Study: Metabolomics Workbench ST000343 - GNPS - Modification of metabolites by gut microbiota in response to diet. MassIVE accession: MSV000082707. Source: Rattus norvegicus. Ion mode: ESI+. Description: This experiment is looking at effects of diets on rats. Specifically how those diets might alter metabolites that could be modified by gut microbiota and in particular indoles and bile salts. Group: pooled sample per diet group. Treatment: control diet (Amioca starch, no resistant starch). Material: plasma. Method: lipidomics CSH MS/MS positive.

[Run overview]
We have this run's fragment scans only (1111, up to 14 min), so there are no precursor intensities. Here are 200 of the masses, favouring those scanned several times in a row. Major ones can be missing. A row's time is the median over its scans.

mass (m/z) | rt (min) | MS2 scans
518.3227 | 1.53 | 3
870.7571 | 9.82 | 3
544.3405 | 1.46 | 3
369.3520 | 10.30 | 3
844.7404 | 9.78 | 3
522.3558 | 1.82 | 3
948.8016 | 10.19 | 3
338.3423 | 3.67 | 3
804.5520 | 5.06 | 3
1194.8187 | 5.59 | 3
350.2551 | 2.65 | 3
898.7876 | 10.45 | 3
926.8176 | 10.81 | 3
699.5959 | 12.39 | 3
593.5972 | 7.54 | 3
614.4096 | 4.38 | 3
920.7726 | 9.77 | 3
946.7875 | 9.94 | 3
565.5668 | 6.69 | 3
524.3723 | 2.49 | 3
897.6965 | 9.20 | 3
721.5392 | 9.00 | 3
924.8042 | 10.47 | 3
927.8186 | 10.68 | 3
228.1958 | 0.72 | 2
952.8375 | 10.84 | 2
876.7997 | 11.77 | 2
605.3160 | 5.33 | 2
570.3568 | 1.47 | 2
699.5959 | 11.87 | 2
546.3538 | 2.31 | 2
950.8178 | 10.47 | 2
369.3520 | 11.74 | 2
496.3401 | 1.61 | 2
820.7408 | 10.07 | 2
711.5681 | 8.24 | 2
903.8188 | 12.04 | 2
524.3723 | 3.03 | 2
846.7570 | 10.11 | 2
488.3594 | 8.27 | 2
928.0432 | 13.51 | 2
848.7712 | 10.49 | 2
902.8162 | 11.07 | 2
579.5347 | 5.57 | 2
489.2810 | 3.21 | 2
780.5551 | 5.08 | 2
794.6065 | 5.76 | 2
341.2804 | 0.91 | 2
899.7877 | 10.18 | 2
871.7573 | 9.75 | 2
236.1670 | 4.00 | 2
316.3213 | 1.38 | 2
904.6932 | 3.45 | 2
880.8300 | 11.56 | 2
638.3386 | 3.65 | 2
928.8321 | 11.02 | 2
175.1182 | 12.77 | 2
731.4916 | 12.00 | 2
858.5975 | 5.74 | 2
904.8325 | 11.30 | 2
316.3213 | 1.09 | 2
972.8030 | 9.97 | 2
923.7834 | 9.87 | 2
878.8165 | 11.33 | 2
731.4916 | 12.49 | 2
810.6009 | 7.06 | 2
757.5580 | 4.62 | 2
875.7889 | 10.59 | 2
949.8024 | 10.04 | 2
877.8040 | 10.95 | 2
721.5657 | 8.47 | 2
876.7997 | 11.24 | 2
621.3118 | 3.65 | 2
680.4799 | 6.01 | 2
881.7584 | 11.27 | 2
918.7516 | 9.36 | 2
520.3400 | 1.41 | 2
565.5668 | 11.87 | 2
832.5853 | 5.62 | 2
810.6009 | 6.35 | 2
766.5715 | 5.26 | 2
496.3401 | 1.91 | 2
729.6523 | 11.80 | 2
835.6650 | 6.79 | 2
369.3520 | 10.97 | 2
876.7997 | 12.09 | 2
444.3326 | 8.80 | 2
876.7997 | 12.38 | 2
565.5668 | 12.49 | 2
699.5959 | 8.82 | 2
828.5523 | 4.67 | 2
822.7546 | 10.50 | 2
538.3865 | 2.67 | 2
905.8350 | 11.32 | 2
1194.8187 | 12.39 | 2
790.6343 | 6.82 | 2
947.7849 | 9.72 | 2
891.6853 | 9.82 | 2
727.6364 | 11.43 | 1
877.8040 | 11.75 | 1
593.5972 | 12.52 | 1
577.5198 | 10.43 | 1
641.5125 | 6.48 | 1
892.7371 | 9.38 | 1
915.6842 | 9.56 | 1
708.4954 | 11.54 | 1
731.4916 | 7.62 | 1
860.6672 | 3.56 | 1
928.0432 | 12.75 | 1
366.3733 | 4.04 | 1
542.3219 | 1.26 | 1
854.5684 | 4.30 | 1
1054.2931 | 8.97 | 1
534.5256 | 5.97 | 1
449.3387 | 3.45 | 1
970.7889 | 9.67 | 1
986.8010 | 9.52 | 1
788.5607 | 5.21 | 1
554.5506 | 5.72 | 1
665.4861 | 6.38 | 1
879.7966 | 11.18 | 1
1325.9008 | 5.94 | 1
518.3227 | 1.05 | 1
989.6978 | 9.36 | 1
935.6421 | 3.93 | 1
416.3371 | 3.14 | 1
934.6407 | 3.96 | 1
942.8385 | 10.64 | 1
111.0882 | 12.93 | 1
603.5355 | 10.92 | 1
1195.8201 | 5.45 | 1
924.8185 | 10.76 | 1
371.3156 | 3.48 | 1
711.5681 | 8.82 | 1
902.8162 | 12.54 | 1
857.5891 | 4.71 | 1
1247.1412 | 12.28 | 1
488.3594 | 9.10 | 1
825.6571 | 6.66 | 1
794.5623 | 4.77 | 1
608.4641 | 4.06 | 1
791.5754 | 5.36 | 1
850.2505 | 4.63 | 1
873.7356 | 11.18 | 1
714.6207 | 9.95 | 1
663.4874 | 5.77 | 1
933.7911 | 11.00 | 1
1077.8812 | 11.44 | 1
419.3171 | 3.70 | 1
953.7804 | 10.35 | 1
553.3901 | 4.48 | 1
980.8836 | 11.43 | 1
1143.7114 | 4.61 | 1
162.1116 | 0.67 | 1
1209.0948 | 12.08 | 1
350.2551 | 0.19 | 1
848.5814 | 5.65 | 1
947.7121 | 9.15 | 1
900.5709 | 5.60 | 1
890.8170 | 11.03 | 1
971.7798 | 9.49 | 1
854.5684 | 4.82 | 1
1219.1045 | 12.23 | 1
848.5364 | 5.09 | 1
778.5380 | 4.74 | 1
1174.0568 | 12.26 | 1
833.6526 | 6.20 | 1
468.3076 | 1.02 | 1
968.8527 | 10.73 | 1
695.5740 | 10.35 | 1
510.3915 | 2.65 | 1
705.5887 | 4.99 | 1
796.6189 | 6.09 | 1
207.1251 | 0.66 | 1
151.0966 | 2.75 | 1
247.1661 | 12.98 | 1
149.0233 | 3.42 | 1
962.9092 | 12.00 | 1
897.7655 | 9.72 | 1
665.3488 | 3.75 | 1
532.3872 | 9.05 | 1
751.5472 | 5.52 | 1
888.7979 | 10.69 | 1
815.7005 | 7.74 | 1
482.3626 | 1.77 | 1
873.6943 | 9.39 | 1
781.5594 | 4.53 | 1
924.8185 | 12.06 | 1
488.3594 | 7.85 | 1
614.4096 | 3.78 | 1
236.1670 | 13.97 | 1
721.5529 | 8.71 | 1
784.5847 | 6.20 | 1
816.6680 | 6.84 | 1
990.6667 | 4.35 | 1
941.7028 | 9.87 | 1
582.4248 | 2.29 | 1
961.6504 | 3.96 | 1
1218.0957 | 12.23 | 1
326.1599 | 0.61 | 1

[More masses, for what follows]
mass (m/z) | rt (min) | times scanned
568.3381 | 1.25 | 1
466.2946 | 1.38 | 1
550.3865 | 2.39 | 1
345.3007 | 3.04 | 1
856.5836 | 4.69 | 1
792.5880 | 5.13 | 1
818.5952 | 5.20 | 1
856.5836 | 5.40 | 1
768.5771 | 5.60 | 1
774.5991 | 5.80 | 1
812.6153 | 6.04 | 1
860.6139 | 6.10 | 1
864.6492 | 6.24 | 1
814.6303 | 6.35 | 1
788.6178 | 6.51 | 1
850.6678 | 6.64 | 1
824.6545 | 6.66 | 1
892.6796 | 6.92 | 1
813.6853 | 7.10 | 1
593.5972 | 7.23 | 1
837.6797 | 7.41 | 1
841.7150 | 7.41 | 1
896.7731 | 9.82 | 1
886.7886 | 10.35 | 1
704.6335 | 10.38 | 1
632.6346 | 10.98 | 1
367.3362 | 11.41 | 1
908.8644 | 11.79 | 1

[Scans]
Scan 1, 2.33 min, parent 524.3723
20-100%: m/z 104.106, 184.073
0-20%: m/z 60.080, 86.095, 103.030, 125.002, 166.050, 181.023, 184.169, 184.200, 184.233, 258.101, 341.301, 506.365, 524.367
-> lysophosphatidylcholine; LPC 18:0; C26H54NO7P; [M+H]+.

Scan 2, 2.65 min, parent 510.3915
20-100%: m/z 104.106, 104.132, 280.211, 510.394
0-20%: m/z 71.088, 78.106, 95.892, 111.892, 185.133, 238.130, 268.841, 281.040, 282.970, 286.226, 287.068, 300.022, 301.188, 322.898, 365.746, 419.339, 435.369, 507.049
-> A weak lead: LPC O-18:0, C26H56NO6P, [M+H]+.

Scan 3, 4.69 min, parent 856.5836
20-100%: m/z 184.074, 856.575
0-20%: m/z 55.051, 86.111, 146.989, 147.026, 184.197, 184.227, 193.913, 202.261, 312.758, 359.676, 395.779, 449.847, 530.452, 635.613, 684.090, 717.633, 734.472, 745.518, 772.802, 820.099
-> PC 42:9, C50H82NO8P, [M+H]+; phosphatidylcholine by its class-specific fragments.

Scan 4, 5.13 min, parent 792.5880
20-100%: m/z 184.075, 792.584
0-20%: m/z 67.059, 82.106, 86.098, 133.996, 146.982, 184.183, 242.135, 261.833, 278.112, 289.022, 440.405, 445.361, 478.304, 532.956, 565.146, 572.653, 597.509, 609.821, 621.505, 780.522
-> A weak lead: PC O-38:6, C46H82NO7P, [M+H]+. A better scan would help confirm this.

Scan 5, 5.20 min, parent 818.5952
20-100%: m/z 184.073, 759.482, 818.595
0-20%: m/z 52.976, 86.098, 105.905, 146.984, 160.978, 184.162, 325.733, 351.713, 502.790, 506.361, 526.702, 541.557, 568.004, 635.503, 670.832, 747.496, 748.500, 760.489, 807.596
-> A weak lead: PC 36:2;O2, C44H84NO10P, [M+H]+. A better scan would help confirm this.

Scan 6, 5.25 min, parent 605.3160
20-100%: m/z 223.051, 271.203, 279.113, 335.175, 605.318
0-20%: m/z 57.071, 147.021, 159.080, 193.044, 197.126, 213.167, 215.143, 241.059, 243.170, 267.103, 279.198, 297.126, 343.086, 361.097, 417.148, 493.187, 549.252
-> [M+H]+ of C33H50O6P2. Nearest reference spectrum Bis (2,4-di-tert-butylphenyl) pentaerythritol diphosphite, O1CC2(COP1Oc1ccc(C(C)(C)C)cc1C(C)(C)C)COP(Oc1ccc(C(C)(C)C)cc1C(C)(C)C)OC2; the fit is partial, so an isomer is as likely.

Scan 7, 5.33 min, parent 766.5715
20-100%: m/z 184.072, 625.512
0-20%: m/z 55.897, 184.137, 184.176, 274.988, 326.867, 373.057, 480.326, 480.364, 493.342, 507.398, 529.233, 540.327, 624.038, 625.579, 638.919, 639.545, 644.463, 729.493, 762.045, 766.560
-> [M+H]+ of PC O-36:5, C44H80NO7P (rule-based lipid annotation).

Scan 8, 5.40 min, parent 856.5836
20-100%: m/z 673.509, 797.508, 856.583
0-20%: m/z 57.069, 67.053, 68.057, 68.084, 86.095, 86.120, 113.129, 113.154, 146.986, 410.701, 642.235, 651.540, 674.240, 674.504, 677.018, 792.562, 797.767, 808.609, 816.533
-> Losses from the precursor: C3H9N to 797.508. A weak lead: PC 40:6, C48H84NO8P, [M+Na]+. A better scan would help confirm this.

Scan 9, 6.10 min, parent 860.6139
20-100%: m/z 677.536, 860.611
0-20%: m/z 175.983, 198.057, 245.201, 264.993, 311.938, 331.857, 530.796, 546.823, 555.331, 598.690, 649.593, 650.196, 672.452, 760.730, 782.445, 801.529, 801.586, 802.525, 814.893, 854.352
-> A weak lead: PC 40:4, C48H88NO8P, [M+Na]+.

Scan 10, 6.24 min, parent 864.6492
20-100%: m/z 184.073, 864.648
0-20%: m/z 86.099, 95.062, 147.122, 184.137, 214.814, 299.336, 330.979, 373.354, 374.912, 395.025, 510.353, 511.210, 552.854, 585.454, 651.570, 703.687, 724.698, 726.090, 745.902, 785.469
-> Level 3: PC 42:5 | C50H90NO8P | [M+H]+.

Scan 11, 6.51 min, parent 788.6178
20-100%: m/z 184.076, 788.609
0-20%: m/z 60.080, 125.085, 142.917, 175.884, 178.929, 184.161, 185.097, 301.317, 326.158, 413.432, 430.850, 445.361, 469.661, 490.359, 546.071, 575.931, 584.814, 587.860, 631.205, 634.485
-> Likely the lipid PC 36:1 (C44H86NO8P, [M+H]+).

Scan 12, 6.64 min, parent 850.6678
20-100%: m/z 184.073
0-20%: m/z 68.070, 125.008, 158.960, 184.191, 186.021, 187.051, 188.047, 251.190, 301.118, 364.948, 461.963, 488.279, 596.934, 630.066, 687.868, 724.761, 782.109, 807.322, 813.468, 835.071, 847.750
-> Level 3: PC O-42:5 | C50H92NO7P | [M+H]+.

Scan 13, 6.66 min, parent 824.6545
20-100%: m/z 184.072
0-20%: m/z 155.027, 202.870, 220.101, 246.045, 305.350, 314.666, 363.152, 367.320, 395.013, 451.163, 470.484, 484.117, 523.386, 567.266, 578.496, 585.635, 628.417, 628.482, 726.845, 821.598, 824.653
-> Lipid: PC O-40:4 (C48H90NO7P, [M+H]+).

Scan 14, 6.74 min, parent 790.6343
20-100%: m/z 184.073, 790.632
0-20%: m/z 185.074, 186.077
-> phosphatidylcholine; PC 36:0; C44H88NO8P; [M+H]+.

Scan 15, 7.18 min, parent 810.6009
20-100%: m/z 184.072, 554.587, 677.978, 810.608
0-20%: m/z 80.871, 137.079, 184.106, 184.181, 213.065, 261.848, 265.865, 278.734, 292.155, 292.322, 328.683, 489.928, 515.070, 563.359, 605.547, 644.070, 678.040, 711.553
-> phosphatidylcholine; PC 38:4; C46H84NO8P; [M+H]+.

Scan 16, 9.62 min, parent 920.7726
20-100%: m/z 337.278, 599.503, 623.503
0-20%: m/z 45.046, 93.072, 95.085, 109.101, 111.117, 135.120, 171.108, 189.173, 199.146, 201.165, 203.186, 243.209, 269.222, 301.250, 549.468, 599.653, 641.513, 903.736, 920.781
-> triacylglycerol; TG 56:8; C59H98O6; [M+NH4]+. Only the total of carbons and double bonds is known.

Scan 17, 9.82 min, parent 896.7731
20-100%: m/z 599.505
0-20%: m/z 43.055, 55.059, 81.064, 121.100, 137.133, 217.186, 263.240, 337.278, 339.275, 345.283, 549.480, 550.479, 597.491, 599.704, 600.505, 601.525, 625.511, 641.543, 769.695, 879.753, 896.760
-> Level 3: TG 54:6 | C57H98O6 | [M+NH4]+.

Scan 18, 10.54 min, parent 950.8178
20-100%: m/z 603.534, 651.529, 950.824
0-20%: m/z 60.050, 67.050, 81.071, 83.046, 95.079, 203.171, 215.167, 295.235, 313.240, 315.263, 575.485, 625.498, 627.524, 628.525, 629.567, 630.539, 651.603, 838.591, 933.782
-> triacylglycerol; TG 58:7; C61H104O6; [M+NH4]+.

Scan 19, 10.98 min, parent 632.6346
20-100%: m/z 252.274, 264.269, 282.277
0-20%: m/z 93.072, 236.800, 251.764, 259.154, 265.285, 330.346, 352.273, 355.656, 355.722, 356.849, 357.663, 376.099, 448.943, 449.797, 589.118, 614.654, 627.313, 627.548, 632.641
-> Fragments are those of a ceramide. Mass fits Cer 18:1;O2/24:0, C42H83NO3, as [M+H-H2O]+.

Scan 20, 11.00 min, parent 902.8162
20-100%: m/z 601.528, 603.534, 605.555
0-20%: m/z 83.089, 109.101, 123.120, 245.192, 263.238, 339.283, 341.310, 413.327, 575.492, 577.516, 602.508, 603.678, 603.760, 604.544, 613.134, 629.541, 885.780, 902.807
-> [M+NH4]+ of TG 54:3, C57H104O6 (rule-based lipid annotation). Sum composition; the individual chains are not resolved.

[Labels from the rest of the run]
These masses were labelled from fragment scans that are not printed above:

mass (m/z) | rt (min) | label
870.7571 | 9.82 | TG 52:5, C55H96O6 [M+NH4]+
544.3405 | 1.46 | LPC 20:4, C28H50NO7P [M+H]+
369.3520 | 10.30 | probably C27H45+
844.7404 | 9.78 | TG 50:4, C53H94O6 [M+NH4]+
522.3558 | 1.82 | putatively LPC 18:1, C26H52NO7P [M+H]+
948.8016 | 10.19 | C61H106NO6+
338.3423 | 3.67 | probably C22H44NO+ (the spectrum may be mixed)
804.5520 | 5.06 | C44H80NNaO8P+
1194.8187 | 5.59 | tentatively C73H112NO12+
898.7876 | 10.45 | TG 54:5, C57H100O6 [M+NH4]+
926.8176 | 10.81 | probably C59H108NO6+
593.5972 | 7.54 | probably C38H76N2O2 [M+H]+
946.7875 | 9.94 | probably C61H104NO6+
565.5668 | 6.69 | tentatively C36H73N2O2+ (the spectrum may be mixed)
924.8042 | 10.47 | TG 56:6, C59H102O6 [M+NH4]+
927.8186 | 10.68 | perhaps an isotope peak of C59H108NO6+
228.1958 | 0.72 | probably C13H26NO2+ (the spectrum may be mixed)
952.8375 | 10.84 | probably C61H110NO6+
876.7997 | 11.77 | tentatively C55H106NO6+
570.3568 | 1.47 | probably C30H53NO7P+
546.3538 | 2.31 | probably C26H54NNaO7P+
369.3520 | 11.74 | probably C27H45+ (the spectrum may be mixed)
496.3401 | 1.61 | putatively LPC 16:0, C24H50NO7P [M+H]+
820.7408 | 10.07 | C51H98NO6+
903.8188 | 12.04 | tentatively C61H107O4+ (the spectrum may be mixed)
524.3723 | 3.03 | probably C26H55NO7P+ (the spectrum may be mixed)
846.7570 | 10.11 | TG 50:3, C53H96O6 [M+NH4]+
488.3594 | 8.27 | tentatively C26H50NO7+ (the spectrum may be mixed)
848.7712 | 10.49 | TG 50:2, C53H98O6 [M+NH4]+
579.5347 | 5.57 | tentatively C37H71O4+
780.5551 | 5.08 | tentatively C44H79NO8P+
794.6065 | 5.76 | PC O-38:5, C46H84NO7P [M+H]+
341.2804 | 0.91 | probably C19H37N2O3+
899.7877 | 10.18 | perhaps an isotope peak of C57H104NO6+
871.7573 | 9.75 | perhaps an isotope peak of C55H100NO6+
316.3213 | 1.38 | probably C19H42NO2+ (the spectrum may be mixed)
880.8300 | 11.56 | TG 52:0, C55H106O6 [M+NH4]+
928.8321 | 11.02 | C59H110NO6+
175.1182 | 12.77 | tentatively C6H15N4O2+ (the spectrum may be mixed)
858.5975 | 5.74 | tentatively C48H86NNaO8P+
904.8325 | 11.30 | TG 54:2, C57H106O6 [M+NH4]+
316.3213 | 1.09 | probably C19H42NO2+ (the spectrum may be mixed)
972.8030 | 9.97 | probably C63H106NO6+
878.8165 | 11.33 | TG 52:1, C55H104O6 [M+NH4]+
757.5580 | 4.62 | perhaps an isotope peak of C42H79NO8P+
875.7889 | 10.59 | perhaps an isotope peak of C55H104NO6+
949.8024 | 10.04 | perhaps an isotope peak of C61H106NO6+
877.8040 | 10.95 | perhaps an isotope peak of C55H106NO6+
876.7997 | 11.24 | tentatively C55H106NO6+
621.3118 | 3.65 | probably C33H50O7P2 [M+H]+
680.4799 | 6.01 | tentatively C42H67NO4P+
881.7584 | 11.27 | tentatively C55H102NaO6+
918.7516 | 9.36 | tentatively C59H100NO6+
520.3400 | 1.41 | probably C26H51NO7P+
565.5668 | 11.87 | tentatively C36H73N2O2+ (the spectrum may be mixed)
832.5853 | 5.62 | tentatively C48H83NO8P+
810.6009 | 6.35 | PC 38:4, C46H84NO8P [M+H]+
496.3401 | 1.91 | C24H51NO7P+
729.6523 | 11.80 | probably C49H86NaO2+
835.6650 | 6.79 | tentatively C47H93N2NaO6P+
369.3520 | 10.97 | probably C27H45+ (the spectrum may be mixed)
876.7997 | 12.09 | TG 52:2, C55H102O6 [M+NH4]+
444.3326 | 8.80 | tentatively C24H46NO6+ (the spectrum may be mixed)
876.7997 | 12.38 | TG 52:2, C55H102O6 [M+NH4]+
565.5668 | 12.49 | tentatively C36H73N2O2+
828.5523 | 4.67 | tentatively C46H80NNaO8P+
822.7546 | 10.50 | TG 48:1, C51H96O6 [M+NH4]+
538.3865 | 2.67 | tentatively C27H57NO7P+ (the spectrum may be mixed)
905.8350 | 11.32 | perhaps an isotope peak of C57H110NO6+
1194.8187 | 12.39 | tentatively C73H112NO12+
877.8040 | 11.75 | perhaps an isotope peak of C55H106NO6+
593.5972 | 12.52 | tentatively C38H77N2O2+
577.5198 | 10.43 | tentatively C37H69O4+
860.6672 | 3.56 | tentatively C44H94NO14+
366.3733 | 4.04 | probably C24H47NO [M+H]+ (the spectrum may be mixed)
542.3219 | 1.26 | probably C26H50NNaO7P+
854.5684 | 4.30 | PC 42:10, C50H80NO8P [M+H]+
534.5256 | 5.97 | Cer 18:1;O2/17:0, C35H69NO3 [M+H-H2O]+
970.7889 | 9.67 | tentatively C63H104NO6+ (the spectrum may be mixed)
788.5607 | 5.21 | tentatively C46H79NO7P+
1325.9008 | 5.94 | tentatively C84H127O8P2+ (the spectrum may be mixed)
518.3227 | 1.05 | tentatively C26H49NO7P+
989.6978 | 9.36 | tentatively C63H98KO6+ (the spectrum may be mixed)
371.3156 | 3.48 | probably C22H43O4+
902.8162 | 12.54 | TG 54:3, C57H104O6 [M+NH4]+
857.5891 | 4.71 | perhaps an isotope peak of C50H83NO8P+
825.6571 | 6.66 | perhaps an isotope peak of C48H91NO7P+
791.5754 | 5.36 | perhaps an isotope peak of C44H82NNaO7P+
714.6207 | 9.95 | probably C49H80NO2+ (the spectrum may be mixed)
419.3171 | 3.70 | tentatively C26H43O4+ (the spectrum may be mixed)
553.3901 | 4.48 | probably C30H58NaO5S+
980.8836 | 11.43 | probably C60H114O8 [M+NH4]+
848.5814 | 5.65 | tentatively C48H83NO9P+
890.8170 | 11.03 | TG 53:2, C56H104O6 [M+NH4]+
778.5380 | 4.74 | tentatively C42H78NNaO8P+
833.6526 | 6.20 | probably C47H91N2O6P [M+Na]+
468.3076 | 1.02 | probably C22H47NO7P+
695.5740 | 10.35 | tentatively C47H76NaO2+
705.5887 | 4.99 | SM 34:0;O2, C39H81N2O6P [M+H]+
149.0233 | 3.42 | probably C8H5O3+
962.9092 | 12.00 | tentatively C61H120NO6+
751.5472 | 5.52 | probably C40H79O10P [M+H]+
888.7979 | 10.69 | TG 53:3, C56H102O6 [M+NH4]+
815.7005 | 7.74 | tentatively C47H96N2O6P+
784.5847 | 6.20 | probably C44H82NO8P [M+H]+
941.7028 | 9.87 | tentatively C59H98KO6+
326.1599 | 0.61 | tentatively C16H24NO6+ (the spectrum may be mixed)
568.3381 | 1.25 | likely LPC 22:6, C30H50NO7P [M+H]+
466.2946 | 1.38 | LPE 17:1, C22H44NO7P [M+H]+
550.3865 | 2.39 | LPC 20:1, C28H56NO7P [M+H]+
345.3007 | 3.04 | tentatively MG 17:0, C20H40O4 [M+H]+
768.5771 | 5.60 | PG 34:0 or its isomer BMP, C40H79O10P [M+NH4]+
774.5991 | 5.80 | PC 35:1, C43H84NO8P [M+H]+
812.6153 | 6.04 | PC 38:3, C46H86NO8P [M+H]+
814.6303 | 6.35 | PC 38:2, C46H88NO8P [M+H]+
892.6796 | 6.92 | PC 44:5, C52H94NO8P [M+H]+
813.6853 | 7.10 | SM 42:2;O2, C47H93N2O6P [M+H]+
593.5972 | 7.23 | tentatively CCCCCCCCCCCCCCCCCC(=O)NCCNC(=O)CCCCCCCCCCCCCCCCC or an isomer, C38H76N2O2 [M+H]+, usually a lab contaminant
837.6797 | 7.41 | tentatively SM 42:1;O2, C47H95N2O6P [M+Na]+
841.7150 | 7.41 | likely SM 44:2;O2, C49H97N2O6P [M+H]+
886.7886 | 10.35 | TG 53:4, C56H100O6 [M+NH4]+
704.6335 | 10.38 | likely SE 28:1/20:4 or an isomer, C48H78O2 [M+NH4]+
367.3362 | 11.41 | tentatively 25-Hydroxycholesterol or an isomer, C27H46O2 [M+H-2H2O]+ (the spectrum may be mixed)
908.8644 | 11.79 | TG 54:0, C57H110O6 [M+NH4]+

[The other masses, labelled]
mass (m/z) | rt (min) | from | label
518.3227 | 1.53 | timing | probably [M+Na]+ of the molecule that gives 496.3401 (putatively LPC 16:0)
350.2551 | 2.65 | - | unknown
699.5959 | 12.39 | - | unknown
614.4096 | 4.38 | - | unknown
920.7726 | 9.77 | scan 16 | TG 56:8, C59H98O6 [M+NH4]+
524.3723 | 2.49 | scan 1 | LPC 18:0, C26H54NO7P [M+H]+
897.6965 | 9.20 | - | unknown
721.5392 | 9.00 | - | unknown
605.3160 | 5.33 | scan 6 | tentatively Bis (2,4-di-tert-butylphenyl) pentaerythritol diphosphite or an isomer, C33H50O6P2 [M+H]+, usually a lab contaminant
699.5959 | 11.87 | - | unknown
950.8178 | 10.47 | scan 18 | TG 58:7, C61H104O6 [M+NH4]+
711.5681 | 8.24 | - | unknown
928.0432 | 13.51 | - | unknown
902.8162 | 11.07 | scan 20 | TG 54:3, C57H104O6 [M+NH4]+
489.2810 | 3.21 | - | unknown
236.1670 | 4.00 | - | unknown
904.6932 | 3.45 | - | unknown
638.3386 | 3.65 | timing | probably [M+NH4]+ of the molecule that gives 621.3118 (C33H50O7P2)
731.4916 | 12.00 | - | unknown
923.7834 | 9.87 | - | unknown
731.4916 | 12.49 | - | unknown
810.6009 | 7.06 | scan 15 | PC 38:4, C46H84NO8P [M+H]+
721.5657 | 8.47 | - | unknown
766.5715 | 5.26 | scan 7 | PC O-36:5, C44H80NO7P [M+H]+
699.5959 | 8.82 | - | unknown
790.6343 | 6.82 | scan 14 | PC 36:0, C44H88NO8P [M+H]+
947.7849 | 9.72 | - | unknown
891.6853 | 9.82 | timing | probably [M+K]+ of the molecule that gives 870.7571 (TG 52:5)
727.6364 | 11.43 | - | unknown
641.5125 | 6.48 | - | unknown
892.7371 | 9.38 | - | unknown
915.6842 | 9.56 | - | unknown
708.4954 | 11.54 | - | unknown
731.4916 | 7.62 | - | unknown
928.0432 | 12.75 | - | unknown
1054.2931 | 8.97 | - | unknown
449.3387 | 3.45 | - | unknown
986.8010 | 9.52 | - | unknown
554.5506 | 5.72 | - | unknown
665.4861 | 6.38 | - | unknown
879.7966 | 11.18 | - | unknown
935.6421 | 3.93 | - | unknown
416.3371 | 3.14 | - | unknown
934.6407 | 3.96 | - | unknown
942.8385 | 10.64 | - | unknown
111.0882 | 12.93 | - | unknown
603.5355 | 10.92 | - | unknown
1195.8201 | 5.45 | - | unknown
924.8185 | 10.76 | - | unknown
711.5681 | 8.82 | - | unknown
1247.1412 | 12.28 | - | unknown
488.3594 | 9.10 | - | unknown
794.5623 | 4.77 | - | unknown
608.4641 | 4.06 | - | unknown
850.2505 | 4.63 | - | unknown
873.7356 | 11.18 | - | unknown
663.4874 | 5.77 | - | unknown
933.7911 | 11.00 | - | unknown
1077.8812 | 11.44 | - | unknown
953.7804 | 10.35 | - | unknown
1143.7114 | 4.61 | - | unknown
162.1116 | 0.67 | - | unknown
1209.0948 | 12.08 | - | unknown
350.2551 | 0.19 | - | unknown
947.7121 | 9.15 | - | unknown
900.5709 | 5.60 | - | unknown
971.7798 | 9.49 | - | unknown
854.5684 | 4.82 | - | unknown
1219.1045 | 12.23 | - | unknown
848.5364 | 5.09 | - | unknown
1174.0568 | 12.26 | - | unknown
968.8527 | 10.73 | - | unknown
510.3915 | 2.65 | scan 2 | tentatively LPC O-18:0, C26H56NO6P [M+H]+
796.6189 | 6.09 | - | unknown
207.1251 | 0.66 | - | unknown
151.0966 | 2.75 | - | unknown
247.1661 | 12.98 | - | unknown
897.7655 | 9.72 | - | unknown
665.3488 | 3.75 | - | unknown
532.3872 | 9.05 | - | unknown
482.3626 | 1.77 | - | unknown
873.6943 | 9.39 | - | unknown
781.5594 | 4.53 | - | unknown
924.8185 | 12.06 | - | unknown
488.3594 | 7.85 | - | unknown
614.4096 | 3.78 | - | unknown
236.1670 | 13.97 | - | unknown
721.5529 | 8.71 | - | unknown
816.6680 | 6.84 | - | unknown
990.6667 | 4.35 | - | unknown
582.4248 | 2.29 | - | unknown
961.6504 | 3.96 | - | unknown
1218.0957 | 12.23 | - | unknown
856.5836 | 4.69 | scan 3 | PC 42:9, C50H82NO8P [M+H]+
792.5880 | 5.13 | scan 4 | tentatively PC O-38:6, C46H82NO7P [M+H]+
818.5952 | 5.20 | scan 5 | tentatively PC 36:2;O2, C44H84NO10P [M+H]+
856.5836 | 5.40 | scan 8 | tentatively PC 40:6, C48H84NO8P [M+Na]+
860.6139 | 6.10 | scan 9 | tentatively PC 40:4, C48H88NO8P [M+Na]+
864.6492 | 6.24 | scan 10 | PC 42:5, C50H90NO8P [M+H]+
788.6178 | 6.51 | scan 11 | likely PC 36:1, C44H86NO8P [M+H]+
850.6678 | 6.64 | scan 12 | PC O-42:5, C50H92NO7P [M+H]+
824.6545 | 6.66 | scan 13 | PC O-40:4, C48H90NO7P [M+H]+
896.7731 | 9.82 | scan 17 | TG 54:6, C57H98O6 [M+NH4]+
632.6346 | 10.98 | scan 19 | Cer 18:1;O2/24:0, C42H83NO3 [M+H-H2O]+

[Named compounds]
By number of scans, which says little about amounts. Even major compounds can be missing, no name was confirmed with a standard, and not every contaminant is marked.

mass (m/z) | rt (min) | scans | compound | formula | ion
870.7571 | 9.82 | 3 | TG 52:5 | C55H96O6 | [M+NH4]+
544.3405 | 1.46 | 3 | LPC 20:4 | C28H50NO7P | [M+H]+
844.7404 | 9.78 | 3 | TG 50:4 | C53H94O6 | [M+NH4]+
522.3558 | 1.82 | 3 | putatively LPC 18:1 | C26H52NO7P | [M+H]+
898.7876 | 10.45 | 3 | TG 54:5 | C57H100O6 | [M+NH4]+
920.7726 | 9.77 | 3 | TG 56:8 | C59H98O6 | [M+NH4]+
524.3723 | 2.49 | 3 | LPC 18:0 | C26H54NO7P | [M+H]+
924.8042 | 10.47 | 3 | TG 56:6 | C59H102O6 | [M+NH4]+
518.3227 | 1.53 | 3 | putatively LPC 16:0 | C24H50NO7P | probably [M+Na]+
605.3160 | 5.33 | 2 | tentatively Bis (2,4-di-tert-butylphenyl) pentaerythritol diphosphite or an isomer, usually a lab contaminant | C33H50O6P2 | [M+H]+
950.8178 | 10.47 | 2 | TG 58:7 | C61H104O6 | [M+NH4]+
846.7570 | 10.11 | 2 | TG 50:3 | C53H96O6 | [M+NH4]+
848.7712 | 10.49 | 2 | TG 50:2 | C53H98O6 | [M+NH4]+
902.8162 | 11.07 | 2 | TG 54:3 | C57H104O6 | [M+NH4]+
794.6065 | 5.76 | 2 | PC O-38:5 | C46H84NO7P | [M+H]+
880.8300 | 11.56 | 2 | TG 52:0 | C55H106O6 | [M+NH4]+
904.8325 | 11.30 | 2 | TG 54:2 | C57H106O6 | [M+NH4]+
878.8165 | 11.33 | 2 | TG 52:1 | C55H104O6 | [M+NH4]+
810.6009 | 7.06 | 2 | PC 38:4 | C46H84NO8P | [M+H]+
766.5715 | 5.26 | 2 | PC O-36:5 | C44H80NO7P | [M+H]+
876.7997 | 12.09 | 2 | TG 52:2 | C55H102O6 | [M+NH4]+
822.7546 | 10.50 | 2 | TG 48:1 | C51H96O6 | [M+NH4]+
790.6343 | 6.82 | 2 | PC 36:0 | C44H88NO8P | [M+H]+
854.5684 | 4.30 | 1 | PC 42:10 | C50H80NO8P | [M+H]+
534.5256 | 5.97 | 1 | Cer 18:1;O2/17:0 | C35H69NO3 | [M+H-H2O]+
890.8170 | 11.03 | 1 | TG 53:2 | C56H104O6 | [M+NH4]+
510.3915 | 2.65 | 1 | tentatively LPC O-18:0 | C26H56NO6P | [M+H]+
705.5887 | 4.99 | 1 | SM 34:0;O2 | C39H81N2O6P | [M+H]+
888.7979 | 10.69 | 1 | TG 53:3 | C56H102O6 | [M+NH4]+
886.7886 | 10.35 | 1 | TG 53:4 | C56H100O6 | [M+NH4]+
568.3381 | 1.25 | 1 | likely LPC 22:6 | C30H50NO7P | [M+H]+
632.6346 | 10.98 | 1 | Cer 18:1;O2/24:0 | C42H83NO3 | [M+H-H2O]+
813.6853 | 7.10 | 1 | SM 42:2;O2 | C47H93N2O6P | [M+H]+
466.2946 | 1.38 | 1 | LPE 17:1 | C22H44NO7P | [M+H]+
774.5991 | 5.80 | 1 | PC 35:1 | C43H84NO8P | [M+H]+
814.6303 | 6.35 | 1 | PC 38:2 | C46H88NO8P | [M+H]+
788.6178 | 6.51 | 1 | likely PC 36:1 | C44H86NO8P | [M+H]+
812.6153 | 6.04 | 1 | PC 38:3 | C46H86NO8P | [M+H]+
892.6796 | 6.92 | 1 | PC 44:5 | C52H94NO8P | [M+H]+
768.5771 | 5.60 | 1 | PG 34:0 or its isomer BMP | C40H79O10P | [M+NH4]+
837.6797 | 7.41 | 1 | tentatively SM 42:1;O2 | C47H95N2O6P | [M+Na]+
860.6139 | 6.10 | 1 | tentatively PC 40:4 | C48H88NO8P | [M+Na]+
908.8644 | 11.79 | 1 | TG 54:0 | C57H110O6 | [M+NH4]+
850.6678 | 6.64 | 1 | PC O-42:5 | C50H92NO7P | [M+H]+
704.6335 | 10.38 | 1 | likely SE 28:1/20:4 or an isomer | C48H78O2 | [M+NH4]+
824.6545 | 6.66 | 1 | PC O-40:4 | C48H90NO7P | [M+H]+
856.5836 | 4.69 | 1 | PC 42:9 | C50H82NO8P | [M+H]+
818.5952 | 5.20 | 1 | tentatively PC 36:2;O2 | C44H84NO10P | [M+H]+
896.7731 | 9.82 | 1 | TG 54:6 | C57H98O6 | [M+NH4]+
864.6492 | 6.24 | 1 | PC 42:5 | C50H90NO8P | [M+H]+
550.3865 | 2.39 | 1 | LPC 20:1 | C28H56NO7P | [M+H]+
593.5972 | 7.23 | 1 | tentatively CCCCCCCCCCCCCCCCCC(=O)NCCNC(=O)CCCCCCCCCCCCCCCCC or an isomer, usually a lab contaminant | C38H76N2O2 | [M+H]+
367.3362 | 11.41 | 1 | tentatively 25-Hydroxycholesterol or an isomer (the spectrum may be mixed) | C27H46O2 | [M+H-2H2O]+
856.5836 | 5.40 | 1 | tentatively PC 40:6 | C48H84NO8P | [M+Na]+
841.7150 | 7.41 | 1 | likely SM 44:2;O2 | C49H97N2O6P | [M+H]+
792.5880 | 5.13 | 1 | tentatively PC O-38:6 | C46H82NO7P | [M+H]+
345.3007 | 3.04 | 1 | tentatively MG 17:0 | C20H40O4 | [M+H]+